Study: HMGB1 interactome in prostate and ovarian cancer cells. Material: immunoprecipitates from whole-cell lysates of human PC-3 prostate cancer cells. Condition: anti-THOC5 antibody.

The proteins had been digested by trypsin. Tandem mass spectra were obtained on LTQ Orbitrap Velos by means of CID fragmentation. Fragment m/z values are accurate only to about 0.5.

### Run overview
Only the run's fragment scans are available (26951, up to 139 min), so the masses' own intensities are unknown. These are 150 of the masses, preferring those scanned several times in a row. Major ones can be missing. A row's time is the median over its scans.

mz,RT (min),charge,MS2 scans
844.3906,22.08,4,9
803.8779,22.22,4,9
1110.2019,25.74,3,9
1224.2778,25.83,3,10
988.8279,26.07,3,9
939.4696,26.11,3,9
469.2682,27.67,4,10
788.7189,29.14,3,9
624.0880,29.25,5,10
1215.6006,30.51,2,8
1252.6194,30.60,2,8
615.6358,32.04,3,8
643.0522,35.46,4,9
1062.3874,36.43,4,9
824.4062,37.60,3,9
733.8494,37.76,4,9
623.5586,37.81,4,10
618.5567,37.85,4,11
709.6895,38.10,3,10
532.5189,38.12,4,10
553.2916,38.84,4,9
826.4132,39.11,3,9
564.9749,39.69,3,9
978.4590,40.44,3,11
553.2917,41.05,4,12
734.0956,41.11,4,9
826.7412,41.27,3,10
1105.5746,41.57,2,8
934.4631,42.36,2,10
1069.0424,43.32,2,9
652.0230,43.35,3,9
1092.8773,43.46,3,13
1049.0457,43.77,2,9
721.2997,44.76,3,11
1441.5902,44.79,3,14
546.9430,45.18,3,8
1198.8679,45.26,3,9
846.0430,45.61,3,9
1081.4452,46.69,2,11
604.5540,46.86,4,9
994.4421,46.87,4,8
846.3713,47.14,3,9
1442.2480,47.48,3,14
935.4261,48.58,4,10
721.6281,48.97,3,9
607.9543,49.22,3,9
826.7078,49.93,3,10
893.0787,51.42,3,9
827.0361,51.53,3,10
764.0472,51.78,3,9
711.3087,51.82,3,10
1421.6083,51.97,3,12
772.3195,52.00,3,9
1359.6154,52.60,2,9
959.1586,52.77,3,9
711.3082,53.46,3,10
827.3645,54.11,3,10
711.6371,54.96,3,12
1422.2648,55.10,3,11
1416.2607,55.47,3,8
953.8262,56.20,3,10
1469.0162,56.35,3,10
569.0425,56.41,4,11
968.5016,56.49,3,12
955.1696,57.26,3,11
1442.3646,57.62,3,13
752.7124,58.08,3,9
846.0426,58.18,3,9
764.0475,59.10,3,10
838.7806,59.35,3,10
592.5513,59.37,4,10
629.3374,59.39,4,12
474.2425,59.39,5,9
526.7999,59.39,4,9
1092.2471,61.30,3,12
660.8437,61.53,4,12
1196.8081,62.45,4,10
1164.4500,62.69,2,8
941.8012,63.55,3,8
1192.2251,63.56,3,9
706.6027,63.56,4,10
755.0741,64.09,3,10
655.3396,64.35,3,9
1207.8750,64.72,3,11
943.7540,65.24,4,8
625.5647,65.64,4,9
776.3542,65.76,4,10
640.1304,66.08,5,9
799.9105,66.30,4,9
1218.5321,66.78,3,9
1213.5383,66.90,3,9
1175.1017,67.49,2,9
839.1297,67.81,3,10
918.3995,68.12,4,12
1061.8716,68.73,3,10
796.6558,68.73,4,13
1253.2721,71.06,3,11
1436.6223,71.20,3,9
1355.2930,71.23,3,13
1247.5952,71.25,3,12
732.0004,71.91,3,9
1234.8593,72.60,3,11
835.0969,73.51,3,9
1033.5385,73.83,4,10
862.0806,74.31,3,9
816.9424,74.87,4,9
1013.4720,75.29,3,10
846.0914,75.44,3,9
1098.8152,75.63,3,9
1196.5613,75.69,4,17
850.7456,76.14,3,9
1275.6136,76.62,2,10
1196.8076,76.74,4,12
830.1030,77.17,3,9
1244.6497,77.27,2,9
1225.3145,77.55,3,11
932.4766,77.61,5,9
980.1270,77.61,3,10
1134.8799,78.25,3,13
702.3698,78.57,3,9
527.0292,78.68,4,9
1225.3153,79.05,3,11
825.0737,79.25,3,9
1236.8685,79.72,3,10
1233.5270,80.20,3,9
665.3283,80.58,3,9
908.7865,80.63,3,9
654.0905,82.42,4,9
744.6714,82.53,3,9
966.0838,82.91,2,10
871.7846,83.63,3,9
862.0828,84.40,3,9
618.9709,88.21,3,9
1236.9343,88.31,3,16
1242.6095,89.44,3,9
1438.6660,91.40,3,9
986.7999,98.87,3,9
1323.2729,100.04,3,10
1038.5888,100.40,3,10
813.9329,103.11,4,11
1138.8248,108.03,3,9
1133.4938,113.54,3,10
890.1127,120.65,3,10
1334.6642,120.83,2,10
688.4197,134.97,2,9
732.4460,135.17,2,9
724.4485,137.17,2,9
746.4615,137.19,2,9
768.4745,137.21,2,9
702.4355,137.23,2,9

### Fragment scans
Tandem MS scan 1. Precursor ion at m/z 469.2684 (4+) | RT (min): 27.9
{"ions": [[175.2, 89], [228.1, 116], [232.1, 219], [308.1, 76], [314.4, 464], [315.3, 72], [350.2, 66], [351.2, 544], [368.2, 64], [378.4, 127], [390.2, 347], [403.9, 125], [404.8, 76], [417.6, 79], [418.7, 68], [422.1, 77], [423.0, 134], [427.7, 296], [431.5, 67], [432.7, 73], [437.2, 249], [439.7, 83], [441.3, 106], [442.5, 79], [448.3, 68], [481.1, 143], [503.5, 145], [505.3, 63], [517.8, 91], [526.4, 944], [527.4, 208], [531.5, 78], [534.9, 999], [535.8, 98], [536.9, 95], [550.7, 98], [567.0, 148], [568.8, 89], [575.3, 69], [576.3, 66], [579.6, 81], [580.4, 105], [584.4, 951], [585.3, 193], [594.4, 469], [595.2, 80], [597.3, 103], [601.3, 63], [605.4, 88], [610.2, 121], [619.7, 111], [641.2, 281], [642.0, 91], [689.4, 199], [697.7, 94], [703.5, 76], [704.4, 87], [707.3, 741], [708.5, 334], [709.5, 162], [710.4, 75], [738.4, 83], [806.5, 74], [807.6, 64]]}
What each peak is:
ion	m/z
y1	175.2
y2	232.1
y8+++	314.4
y9++	534.9
y10++	584.4
y10+++	390.2
y11++	641.2
y12++	697.7
b3	368.2
b4	481.1
b5	594.4
b6	707.3
b7	806.5
b7++	403.9
b10++	567.0
y5-NH3	597.3
b3-H2O	350.2
b5 13C	595.2
b6 13C	708.5
Peptide call: [+42.0106]-SHTILLVQPTKRPEGR
Certainty: 0.99
Competing matches: none close
From: Enhancer of rudimentary homolog (ERH, P84090)

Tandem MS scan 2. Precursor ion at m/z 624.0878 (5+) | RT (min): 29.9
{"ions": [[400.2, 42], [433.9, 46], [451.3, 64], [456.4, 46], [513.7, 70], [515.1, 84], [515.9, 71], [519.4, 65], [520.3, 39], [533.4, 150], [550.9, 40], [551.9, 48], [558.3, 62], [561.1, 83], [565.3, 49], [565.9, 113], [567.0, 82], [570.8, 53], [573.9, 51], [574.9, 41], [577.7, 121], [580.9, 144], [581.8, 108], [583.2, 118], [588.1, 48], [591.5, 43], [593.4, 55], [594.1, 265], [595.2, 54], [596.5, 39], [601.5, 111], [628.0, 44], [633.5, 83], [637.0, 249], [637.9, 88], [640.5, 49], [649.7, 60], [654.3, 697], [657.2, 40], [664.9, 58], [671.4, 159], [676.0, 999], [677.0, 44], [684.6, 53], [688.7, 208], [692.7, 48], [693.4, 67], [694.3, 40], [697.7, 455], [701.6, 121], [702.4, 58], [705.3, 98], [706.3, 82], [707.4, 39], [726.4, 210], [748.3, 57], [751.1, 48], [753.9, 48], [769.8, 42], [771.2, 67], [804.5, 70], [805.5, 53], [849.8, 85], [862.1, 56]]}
What each peak is:
ion	m/z
y9++	565.9
y10++	601.5
y11++	637.0
y12++	701.6
Peptide call: ESNSSLQLQHHDTTHEAATYGSMRPYR
Certainty: 0.90
Competing matches: none close
From: BTB/POZ domain-containing protein KCTD3 (KCTD3, Q9Y597)

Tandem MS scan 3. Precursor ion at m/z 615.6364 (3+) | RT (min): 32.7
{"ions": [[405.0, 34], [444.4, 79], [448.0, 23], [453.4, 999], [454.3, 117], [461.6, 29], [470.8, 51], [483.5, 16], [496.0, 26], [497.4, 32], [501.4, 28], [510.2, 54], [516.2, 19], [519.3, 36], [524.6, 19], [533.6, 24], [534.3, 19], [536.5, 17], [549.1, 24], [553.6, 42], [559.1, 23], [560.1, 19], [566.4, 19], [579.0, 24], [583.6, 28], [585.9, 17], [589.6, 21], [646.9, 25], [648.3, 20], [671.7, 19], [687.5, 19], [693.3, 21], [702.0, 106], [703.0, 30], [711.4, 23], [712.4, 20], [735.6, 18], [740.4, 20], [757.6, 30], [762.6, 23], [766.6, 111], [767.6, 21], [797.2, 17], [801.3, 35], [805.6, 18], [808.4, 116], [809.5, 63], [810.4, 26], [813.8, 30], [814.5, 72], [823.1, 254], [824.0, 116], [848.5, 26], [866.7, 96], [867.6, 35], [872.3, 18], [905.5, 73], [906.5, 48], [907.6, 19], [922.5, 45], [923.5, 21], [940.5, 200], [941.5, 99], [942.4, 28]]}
What each peak is:
ion	m/z
y7	711.4
y8	808.4
y9	905.5
y9++	453.4
y14++	702.0
y15++	766.6
y16++	823.1
y17++	866.7
b9	940.5
y8 13C	809.5
y9 13C	906.5
b9 13C	941.5
Peptide call: LSLEGDHSTPPSAYGSVK
Certainty: 0.90
Competing matches: none close
From: Annexin A2 (ANXA2, P07355) (or a close relative)

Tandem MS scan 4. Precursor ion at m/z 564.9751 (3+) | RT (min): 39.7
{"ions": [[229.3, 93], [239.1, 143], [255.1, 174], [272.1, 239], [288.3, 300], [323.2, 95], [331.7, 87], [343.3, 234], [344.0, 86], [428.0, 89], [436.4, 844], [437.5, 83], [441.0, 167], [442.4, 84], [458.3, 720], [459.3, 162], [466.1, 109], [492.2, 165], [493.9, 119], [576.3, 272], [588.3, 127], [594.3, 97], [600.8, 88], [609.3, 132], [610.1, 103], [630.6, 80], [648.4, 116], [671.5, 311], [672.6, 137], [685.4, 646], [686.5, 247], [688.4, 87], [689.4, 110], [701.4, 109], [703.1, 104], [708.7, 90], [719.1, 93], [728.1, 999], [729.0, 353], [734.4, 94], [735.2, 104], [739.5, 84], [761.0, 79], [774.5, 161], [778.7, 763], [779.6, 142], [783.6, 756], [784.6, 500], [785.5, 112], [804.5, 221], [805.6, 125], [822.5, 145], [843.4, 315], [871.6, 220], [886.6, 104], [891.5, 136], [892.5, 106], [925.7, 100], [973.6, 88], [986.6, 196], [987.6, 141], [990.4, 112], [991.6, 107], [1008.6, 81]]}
What each peak is:
ion	m/z
y2	272.1
y3	458.3
y5	685.4
y5++	343.3
y7	871.6
y7++	436.4
y8	986.6
y8++	493.9
y11++	671.5
y12++	728.1
y13++	778.7
b2	239.1
b5	594.3
b7	822.5
b9	1008.6
b5-H2O	576.3
b6-H2O	689.4
b7-H2O	804.5
b8-H2O	891.5
y3 13C	459.3
y5 13C	686.5
b7-H2O 13C	805.6
y8 13C	987.6
Peptide call: HTLNQIDSVKVWPR
Certainty: 0.99
Competing matches: none close
From: Alpha-2-HS-glycoprotein (AHSG, P12763, Bos taurus), a common contaminant

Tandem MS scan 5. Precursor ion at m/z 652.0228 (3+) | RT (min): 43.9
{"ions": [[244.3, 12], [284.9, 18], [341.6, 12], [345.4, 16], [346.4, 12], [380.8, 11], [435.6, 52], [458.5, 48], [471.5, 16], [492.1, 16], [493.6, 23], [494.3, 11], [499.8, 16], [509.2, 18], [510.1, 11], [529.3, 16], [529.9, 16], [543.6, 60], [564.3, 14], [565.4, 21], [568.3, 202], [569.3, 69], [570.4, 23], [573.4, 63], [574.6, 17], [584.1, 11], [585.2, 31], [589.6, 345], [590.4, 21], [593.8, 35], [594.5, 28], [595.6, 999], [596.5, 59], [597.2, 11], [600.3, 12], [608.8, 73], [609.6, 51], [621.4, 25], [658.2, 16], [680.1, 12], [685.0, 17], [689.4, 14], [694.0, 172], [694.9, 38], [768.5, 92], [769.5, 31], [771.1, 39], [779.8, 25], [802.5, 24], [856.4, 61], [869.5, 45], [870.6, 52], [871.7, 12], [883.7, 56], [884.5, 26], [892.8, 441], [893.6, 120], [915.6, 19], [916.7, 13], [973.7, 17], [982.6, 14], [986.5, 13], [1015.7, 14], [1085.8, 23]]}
What each peak is:
ion	m/z
y5	568.3
y7	768.5
y8	869.5
y14++	779.8
y16++	892.8
y16+++	595.6
b10	1085.8
b10++	543.6
b13++	694.0
y6-H2O	621.4
y5 13C	569.3
y7 13C	769.5
Peptide call: VAPEEHPVLLTEAPLNPK
Certainty: 0.99
Competing matches: none close
From: Actin, cytoplasmic 2 (ACTG1, P63261) (or a close relative)

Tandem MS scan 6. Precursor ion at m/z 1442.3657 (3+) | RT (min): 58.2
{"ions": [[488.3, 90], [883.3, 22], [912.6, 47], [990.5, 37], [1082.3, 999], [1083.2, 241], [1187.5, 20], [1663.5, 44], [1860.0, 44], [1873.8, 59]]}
What each peak is:
ion	m/z
b16++	883.3
Peptide call: M[+15.9949]QTSNQM[+15.9949]QTDSLSPSPNPVSPVPLNNPTSAPRYGTVIPNR
Certainty: 0.35
Competing matches: none close
From: Isoform 2 of Protein boule-like (BOLL, Q8N9W6-2), if the peptide is right

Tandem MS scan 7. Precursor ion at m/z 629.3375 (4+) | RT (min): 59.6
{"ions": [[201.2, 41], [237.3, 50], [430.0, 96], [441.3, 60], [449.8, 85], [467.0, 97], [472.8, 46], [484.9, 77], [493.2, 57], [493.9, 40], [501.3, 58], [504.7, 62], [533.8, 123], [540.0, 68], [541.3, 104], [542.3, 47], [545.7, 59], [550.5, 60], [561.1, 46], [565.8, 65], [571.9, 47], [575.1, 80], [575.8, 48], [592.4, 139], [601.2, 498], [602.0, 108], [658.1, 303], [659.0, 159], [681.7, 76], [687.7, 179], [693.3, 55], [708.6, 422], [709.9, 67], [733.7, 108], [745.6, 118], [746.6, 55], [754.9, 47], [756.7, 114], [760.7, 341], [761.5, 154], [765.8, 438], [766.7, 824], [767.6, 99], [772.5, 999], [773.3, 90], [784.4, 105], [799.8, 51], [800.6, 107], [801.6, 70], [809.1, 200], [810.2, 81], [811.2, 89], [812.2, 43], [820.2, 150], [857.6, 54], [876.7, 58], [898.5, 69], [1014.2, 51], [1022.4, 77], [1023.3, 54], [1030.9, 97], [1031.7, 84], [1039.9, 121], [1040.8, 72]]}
What each peak is:
ion	m/z
y4	501.3
y6	745.6
y7++	430.0
y11++	658.1
y12++	708.6
y13++	765.8
y14++	809.1
y18++	1039.9
y20+++	772.5
b2	201.2
b7	784.4
b8	898.5
b8++	449.8
b9++	493.2
b11++	601.2
y6 13C	746.6
Peptide call: SIVHPSYNSNTLNNDIMLIKLK
Certainty: 0.99
Competing matches: none close
From: Serine protease 1 (PRSS1, P00760, Bos taurus), a common contaminant

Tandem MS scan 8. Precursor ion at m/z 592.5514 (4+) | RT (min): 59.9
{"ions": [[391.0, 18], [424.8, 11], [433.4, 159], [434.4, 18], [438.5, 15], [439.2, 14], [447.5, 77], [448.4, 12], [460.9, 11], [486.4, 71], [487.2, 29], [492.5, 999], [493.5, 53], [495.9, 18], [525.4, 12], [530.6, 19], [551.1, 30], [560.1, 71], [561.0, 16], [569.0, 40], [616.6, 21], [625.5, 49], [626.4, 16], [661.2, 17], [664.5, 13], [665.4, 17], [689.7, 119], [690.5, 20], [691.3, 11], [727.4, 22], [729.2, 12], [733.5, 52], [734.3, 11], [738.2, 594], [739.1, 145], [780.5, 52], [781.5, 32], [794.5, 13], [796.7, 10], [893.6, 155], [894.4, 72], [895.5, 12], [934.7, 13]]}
What each peak is:
ion	m/z
y4	492.5
y10++	569.0
y11++	625.5
y13++	689.7
y14++	738.2
b7	780.5
b8	893.6
b8++	447.5
b11++	560.1
b11-H2O++	551.1
y4 13C	493.5
b7 13C	781.5
b8 13C	894.4
Peptide call: AVEHLDDLPGALSELSDLHAHK
Certainty: 0.99
Competing matches: none close
From: Hemoglobin subunit alpha (HBA, P01966, Bos taurus) (or a close relative), a common contaminant

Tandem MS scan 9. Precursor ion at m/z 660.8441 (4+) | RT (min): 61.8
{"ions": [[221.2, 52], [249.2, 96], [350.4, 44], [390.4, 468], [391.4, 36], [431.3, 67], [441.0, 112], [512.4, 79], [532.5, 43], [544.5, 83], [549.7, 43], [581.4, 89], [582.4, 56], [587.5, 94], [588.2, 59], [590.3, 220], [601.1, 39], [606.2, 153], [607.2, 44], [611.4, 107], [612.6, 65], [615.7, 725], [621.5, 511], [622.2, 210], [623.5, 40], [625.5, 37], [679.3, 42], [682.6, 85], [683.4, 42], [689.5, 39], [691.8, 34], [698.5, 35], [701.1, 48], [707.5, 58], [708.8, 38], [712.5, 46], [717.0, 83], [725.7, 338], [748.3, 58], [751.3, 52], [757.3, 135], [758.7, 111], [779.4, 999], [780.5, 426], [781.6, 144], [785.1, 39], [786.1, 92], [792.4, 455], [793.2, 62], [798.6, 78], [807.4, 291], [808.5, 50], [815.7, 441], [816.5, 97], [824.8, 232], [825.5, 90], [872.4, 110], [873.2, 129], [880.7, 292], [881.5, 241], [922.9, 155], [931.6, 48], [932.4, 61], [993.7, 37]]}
What each peak is:
ion	m/z
y4	512.4
y5	611.4
y6	682.6
y7	779.4
y7++	390.4
y8	880.7
y8++	441.0
y9	993.7
y13++	698.5
b2	249.2
b3	350.4
b6	679.3
b7	807.4
b11++	623.5
b15++	824.8
b17++	931.6
b4-H2O	431.3
b15-H2O++	815.7
a2	221.2
y6 13C	683.4
y7 13C	780.5
b7 13C	808.5
Peptide call: TFTVTEKPEVIDASELTPAVTTYK
Certainty: 0.90
Competing matches: none close
From: Immunoglobulin G-binding protein G (spg, P06654, Streptococcus sp.), a common contaminant

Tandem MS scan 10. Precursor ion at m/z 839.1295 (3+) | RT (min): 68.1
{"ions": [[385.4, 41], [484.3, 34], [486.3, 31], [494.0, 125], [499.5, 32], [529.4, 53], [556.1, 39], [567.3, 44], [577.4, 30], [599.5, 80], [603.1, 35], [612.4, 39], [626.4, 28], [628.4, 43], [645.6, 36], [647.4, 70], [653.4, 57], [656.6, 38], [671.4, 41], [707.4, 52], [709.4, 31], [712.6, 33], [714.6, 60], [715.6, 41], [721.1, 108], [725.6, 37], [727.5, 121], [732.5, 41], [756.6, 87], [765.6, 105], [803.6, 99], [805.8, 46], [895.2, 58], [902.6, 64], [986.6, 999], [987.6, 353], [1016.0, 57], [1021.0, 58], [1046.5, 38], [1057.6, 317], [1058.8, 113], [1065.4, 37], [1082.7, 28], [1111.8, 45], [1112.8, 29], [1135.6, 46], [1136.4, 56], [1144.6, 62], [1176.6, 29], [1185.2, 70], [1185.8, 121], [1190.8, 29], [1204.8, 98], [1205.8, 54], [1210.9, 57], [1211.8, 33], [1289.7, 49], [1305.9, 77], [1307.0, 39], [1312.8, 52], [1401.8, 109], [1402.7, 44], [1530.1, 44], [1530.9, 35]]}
What each peak is:
ion	m/z
y5	577.4
y9	986.6
y9++	494.0
y10	1057.6
y10++	529.4
y11	1204.8
y12	1305.9
y12++	653.4
y17++	895.2
y20++	1065.4
b5	486.3
b6	599.5
b7	727.5
b11	1111.8
b12	1210.9
b13++	656.6
b15	1530.1
b15++	765.6
b23++	1185.2
b14-H2O++	721.1
b15-H2O++	756.6
y9 13C	987.6
y10 13C	1058.8
b11 13C	1112.8
y11 13C	1205.8
b12 13C	1211.8
y12 13C	1307.0
b15 13C	1530.9
Peptide call: VETGVLKPGMVVTFAPVNVTTEVK
Certainty: 0.99
Competing matches: none close
From: Elongation factor 1-alpha 1 (EEF1A1, P68104) (or a close relative)

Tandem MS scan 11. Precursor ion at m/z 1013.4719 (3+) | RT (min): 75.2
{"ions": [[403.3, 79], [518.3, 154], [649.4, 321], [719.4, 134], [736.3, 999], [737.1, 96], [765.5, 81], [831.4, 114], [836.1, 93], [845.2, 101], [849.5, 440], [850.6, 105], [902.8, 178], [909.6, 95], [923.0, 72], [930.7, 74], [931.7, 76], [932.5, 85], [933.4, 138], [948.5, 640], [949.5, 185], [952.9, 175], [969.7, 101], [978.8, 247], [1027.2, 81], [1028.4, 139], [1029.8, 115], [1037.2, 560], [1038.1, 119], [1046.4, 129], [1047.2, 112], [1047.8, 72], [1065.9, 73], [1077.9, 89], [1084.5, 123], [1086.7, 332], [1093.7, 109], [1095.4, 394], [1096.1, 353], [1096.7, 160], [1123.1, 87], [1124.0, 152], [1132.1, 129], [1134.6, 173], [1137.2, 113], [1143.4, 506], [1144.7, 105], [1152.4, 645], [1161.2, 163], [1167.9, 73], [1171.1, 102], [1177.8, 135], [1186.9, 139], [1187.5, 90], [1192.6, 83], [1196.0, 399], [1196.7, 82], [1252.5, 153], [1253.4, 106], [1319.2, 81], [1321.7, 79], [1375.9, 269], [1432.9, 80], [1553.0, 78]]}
What each peak is:
ion	m/z
y3	403.3
y4	518.3
y5	649.4
y6	736.3
y7	849.5
y8	948.5
y10	1134.6
y20++	1132.1
b15++	845.2
b16++	902.8
b19++	1046.4
b20++	1095.4
b21++	1152.4
b22++	1196.0
b25++	1375.9
b26++	1432.9
y7-H2O	831.4
y8-H2O	930.7
y20-H2O++	1123.1
b19-H2O++	1037.2
b20-H2O++	1086.7
b21-H2O++	1143.4
b22-H2O++	1186.9
y13++ or y6-NH3	719.4
y7 13C	850.6
y8 13C	949.5
Peptide call: ALYDAELSQMQTHISDTSVVLSMDNNR
Certainty: 0.99
Competing matches: none close
From: Keratin, type II cytoskeletal 6A (KRT6A, P02538) (or a close relative), a common contaminant

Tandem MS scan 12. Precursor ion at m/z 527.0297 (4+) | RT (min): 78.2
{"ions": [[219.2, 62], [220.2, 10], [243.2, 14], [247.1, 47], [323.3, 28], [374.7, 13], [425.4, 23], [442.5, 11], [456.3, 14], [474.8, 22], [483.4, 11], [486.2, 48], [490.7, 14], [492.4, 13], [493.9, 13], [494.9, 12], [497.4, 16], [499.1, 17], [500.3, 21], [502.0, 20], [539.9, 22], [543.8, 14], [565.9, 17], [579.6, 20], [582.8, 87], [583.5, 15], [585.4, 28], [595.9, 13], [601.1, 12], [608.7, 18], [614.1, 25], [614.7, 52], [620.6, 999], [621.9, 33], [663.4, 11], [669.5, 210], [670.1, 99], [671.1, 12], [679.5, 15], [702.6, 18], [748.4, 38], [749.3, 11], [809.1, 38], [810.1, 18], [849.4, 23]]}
What each peak is:
ion	m/z
y6	748.4
y7	849.4
y8++	474.8
y14++	809.1
y15+++	582.8
y16+++	620.6
y17+++	669.5
b2	247.1
a2	219.2
y6 13C	749.3
Peptide call: VFLENVIRDAVTYTEHAK
Certainty: 0.99
Competing matches: none close
From: Histone H4 (H4C1, P62805)

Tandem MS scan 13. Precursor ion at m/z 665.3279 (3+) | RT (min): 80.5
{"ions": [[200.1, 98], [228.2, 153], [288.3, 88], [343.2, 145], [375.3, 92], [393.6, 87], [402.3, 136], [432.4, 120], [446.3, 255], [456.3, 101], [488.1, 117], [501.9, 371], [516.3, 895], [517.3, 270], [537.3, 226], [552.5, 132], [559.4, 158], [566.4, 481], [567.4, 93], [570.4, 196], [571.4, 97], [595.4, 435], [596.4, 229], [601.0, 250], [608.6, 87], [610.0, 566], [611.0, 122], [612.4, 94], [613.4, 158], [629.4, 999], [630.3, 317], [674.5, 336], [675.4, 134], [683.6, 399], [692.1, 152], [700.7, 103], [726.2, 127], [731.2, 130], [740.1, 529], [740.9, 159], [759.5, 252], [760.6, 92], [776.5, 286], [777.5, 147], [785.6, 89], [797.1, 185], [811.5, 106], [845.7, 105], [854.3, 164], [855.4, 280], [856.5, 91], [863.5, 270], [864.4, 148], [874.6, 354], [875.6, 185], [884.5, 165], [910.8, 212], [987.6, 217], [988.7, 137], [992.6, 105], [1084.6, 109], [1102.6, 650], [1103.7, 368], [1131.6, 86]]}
What each peak is:
ion	m/z
y2	288.3
y3	402.3
y4	516.3
y5	629.4
y6	776.5
y7	863.5
y7++	432.4
y8	992.6
y9++	570.4
y11++	700.7
b5	595.4
b7	855.4
b8++	501.9
b9	1131.6
b9++	566.4
b10++	610.0
b11++	683.6
b12++	740.1
b13++	797.1
b15++	910.8
y5-NH3	612.4
b10-H2O++	601.0
y4 13C	517.3
y5 13C	630.3
y6 13C	777.5
b7 13C	856.5
y7 13C	864.4
Peptide call: THNLEPYFESFINNLR
Certainty: 0.99
Competing matches: none close
From: Keratin, type II cytoskeletal 1 (KRT1, P04264) (or a close relative), a common contaminant

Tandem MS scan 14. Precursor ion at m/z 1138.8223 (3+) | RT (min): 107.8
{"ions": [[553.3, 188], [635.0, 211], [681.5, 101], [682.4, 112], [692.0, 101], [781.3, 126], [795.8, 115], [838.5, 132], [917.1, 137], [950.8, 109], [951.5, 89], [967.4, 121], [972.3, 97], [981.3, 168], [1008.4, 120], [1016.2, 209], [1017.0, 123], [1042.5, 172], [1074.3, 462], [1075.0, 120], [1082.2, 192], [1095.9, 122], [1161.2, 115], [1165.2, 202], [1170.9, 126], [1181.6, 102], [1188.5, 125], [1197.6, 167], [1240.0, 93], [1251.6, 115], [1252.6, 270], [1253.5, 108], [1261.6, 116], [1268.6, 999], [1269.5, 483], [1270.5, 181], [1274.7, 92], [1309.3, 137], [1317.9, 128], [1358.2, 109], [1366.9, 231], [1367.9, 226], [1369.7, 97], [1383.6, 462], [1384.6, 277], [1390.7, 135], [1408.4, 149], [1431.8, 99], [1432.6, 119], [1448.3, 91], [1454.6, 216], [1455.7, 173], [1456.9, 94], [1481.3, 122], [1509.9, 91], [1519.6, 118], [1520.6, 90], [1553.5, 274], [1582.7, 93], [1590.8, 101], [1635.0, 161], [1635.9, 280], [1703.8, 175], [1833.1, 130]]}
What each peak is:
ion	m/z
y4	553.3
y5	682.4
y6	781.3
y8	1042.5
y10	1268.6
y10++	635.0
y11	1383.6
y12	1454.6
y13	1582.7
b7	838.5
b8	967.4
b10	1261.6
b11	1390.7
b12	1519.6
b13	1590.8
b13++	795.8
b14	1703.8
b15++	917.1
b16++	981.3
b18++	1074.3
b22++	1317.9
b24++	1431.8
b26++	1553.5
b23-H2O++	1358.2
b27++ or y27-NH3++	1635.0
y10 13C	1269.5
y11 13C	1384.6
y12 13C	1455.7
b12 13C	1520.6
Peptide call: EHMPTLEEFFEEAIEQADPENM[+15.9949]VENEYK
Certainty: 0.99
Competing matches: none close
From: THO complex subunit 1 (THOC1, Q96FV9)

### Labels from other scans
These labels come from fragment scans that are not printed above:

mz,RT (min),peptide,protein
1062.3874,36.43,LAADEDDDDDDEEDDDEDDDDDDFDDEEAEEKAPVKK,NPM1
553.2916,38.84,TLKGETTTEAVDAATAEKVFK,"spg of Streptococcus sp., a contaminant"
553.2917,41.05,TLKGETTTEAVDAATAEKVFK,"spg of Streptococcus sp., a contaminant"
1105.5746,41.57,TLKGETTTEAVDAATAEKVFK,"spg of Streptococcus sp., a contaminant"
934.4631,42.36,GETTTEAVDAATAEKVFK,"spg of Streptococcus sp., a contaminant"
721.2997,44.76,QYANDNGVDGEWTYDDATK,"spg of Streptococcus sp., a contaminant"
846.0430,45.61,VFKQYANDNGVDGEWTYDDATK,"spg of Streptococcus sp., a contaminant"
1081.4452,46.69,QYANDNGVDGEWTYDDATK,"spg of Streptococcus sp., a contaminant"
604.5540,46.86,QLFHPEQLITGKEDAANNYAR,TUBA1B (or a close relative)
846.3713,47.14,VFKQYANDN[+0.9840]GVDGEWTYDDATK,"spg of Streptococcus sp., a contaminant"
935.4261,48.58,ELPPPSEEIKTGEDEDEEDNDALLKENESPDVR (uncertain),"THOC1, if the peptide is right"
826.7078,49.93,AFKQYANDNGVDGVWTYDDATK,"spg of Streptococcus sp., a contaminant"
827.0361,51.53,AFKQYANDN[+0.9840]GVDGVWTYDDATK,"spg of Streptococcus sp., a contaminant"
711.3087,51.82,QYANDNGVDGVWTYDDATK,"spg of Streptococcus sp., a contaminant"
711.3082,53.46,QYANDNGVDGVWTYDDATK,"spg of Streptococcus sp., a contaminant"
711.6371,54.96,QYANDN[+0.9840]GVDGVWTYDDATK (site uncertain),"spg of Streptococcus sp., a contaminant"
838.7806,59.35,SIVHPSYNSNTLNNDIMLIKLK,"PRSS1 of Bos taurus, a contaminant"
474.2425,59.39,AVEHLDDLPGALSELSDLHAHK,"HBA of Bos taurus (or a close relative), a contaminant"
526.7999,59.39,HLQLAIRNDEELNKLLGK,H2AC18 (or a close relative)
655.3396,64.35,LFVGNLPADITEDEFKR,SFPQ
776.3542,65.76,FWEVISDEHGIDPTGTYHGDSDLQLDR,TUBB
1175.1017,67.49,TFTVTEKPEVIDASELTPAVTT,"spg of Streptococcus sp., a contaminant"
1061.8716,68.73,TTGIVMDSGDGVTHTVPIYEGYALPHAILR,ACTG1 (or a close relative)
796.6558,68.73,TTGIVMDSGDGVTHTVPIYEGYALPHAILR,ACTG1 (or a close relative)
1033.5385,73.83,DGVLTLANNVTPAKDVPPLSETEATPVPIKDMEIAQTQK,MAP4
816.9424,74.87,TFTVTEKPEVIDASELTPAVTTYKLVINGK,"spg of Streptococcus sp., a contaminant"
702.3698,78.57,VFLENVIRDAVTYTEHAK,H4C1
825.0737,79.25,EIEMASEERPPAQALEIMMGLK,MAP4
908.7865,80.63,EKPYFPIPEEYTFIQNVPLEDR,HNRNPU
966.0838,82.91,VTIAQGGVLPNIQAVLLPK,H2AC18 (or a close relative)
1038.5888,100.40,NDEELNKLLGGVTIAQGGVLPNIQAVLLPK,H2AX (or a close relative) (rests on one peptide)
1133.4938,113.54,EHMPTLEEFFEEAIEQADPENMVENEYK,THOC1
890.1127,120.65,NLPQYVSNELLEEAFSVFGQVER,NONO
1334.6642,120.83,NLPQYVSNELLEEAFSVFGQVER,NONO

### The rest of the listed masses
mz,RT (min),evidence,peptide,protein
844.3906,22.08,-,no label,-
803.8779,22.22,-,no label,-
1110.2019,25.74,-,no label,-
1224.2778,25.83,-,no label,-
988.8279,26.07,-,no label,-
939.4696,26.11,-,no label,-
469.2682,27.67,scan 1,[+42.0106]-SHTILLVQPTKRPEGR,ERH
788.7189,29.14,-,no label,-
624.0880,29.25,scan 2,ESNSSLQLQHHDTTHEAATYGSMRPYR,KCTD3
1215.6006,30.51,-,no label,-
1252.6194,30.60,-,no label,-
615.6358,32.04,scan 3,LSLEGDHSTPPSAYGSVK,ANXA2 (or a close relative)
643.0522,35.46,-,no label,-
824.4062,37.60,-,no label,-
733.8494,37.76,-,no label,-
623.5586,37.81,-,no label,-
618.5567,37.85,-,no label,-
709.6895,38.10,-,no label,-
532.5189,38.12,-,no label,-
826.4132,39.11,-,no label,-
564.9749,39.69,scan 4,HTLNQIDSVKVWPR,"AHSG of Bos taurus, a contaminant"
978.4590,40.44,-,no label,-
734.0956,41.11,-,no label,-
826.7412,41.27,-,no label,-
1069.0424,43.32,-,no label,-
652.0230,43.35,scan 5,VAPEEHPVLLTEAPLNPK,ACTG1 (or a close relative)
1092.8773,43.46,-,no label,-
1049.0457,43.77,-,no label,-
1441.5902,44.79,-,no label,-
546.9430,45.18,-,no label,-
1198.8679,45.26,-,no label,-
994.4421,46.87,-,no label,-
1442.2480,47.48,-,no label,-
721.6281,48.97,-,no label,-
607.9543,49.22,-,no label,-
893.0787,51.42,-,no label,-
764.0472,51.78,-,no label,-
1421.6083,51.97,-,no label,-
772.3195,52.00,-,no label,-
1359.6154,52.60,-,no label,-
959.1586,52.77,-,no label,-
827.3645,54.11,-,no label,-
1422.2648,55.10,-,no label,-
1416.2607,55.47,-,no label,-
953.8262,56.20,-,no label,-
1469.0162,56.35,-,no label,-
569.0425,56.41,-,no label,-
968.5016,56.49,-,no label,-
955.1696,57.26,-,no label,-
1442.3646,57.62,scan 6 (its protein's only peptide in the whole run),M[+15.9949]QTSNQM[+15.9949]QTDSLSPSPNPVSPVPLNNPTSAPRYGTVIPNR (only a guess),"BOLL, if the peptide is right (rests on one peptide)"
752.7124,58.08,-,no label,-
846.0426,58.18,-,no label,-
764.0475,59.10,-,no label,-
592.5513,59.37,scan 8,AVEHLDDLPGALSELSDLHAHK,"HBA of Bos taurus (or a close relative), a contaminant"
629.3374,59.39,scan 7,SIVHPSYNSNTLNNDIMLIKLK,"PRSS1 of Bos taurus, a contaminant"
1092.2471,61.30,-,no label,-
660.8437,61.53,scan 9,TFTVTEKPEVIDASELTPAVTTYK,"spg of Streptococcus sp., a contaminant"
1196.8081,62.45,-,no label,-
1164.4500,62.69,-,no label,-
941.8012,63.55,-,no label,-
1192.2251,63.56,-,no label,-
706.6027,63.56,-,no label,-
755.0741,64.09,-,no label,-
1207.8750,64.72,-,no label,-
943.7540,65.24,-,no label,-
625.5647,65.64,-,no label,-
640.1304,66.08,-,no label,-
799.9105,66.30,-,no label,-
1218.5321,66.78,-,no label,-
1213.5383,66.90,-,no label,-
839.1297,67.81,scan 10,VETGVLKPGMVVTFAPVNVTTEVK,EEF1A1 (or a close relative)
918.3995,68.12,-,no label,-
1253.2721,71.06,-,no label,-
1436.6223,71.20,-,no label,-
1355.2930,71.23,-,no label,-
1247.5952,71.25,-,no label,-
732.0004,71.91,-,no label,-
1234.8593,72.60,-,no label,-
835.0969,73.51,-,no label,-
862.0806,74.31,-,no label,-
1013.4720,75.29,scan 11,ALYDAELSQMQTHISDTSVVLSMDNNR,"KRT6A (or a close relative), a contaminant"
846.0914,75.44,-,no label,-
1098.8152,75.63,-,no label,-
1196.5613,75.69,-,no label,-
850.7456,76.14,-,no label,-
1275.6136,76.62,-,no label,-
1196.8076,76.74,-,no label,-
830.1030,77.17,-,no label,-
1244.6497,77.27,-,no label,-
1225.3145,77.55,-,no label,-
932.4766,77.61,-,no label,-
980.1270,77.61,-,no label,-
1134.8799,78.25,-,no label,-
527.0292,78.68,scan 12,VFLENVIRDAVTYTEHAK,H4C1
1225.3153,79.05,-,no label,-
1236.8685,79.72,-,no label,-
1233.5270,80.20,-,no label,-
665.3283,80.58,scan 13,THNLEPYFESFINNLR,"KRT1 (or a close relative), a contaminant"
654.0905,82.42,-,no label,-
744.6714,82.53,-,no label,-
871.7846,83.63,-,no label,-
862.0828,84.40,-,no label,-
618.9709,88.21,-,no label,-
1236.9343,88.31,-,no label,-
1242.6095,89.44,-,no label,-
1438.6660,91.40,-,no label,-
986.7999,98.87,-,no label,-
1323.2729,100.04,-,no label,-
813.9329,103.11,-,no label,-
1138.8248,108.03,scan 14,EHMPTLEEFFEEAIEQADPENM[+15.9949]VENEYK,THOC1
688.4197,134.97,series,"probably a PEG-type polymer or detergent, one of a series with steps of C2H4O",-
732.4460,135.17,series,"probably a PEG-type polymer or detergent, one of a series with steps of C2H4O",-
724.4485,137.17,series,"probably a PEG-type polymer or detergent, one of a series with steps of C2H4O",-
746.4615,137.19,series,"probably a PEG-type polymer or detergent, one of a series with steps of C2H4O",-
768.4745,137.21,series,"probably a PEG-type polymer or detergent, one of a series with steps of C2H4O",-
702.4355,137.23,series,"probably a PEG-type polymer or detergent, one of a series with steps of C2H4O",-

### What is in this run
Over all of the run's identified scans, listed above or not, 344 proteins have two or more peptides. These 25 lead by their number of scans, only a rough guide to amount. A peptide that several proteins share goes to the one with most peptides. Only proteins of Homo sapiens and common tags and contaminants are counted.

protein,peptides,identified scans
"Serine protease 1 (PRSS1, P00760, Bos taurus), a common contaminant",49,1215
"Immunoglobulin G-binding protein G (spg, P06654, Streptococcus sp.), a common contaminant",49,925
"Keratin, type II cytoskeletal 1 (KRT1, P04264), a common contaminant",39,206
"THO complex subunit 1 (THOC1, Q96FV9)",38,194
"THO complex subunit 2 (THOC2, Q8NI27)",47,186
"Vimentin (VIM, P08670)",39,184
"Plectin (PLEC, Q15149)",90,180
"Microtubule-associated protein 4 (MAP4, P27816)",43,167
"Keratin, type I cytoskeletal 16 (KRT16, P08779), a common contaminant",38,167
"Actin, cytoplasmic 2 (ACTG1, P63261)",22,145
"Histone H4 (H4C1, P62805)",16,135
"THO complex subunit 5 (THOC5, Q13769)",28,133
"Centrosomal protein of 170 kDa (CEP170, Q5SW79)",41,129
"Keratin, type I cytoskeletal 10 (KRT10, P13645), a common contaminant",26,124
"Tubulin beta chain (TUBB, P07437)",22,122
"Nucleolin (NCL, P19338)",25,109
"Histone H2A type 2-A (H2AC18, Q6FI13) (or a close relative)",15,109
"Keratin, type II cytoskeletal 6A (KRT6A, P02538), a common contaminant",22,98
"Splicing factor, proline- and glutamine-rich (SFPQ, P23246)",22,97
"Elongation factor 1-alpha 1 (EEF1A1, P68104) (or a close relative)",22,94
"Albumin (ALB, P02769, Bos taurus), a common contaminant",21,91
"Alpha-2-HS-glycoprotein (AHSG, P12763, Bos taurus), a common contaminant",13,88
"Histone H2B type 1-D (H2BC5, P58876) (or a close relative)",13,87
"Non-POU domain-containing octamer-binding protein (NONO, Q15233)",20,82
"Tubulin alpha-1B chain (TUBA1B, P68363) (or a close relative)",14,82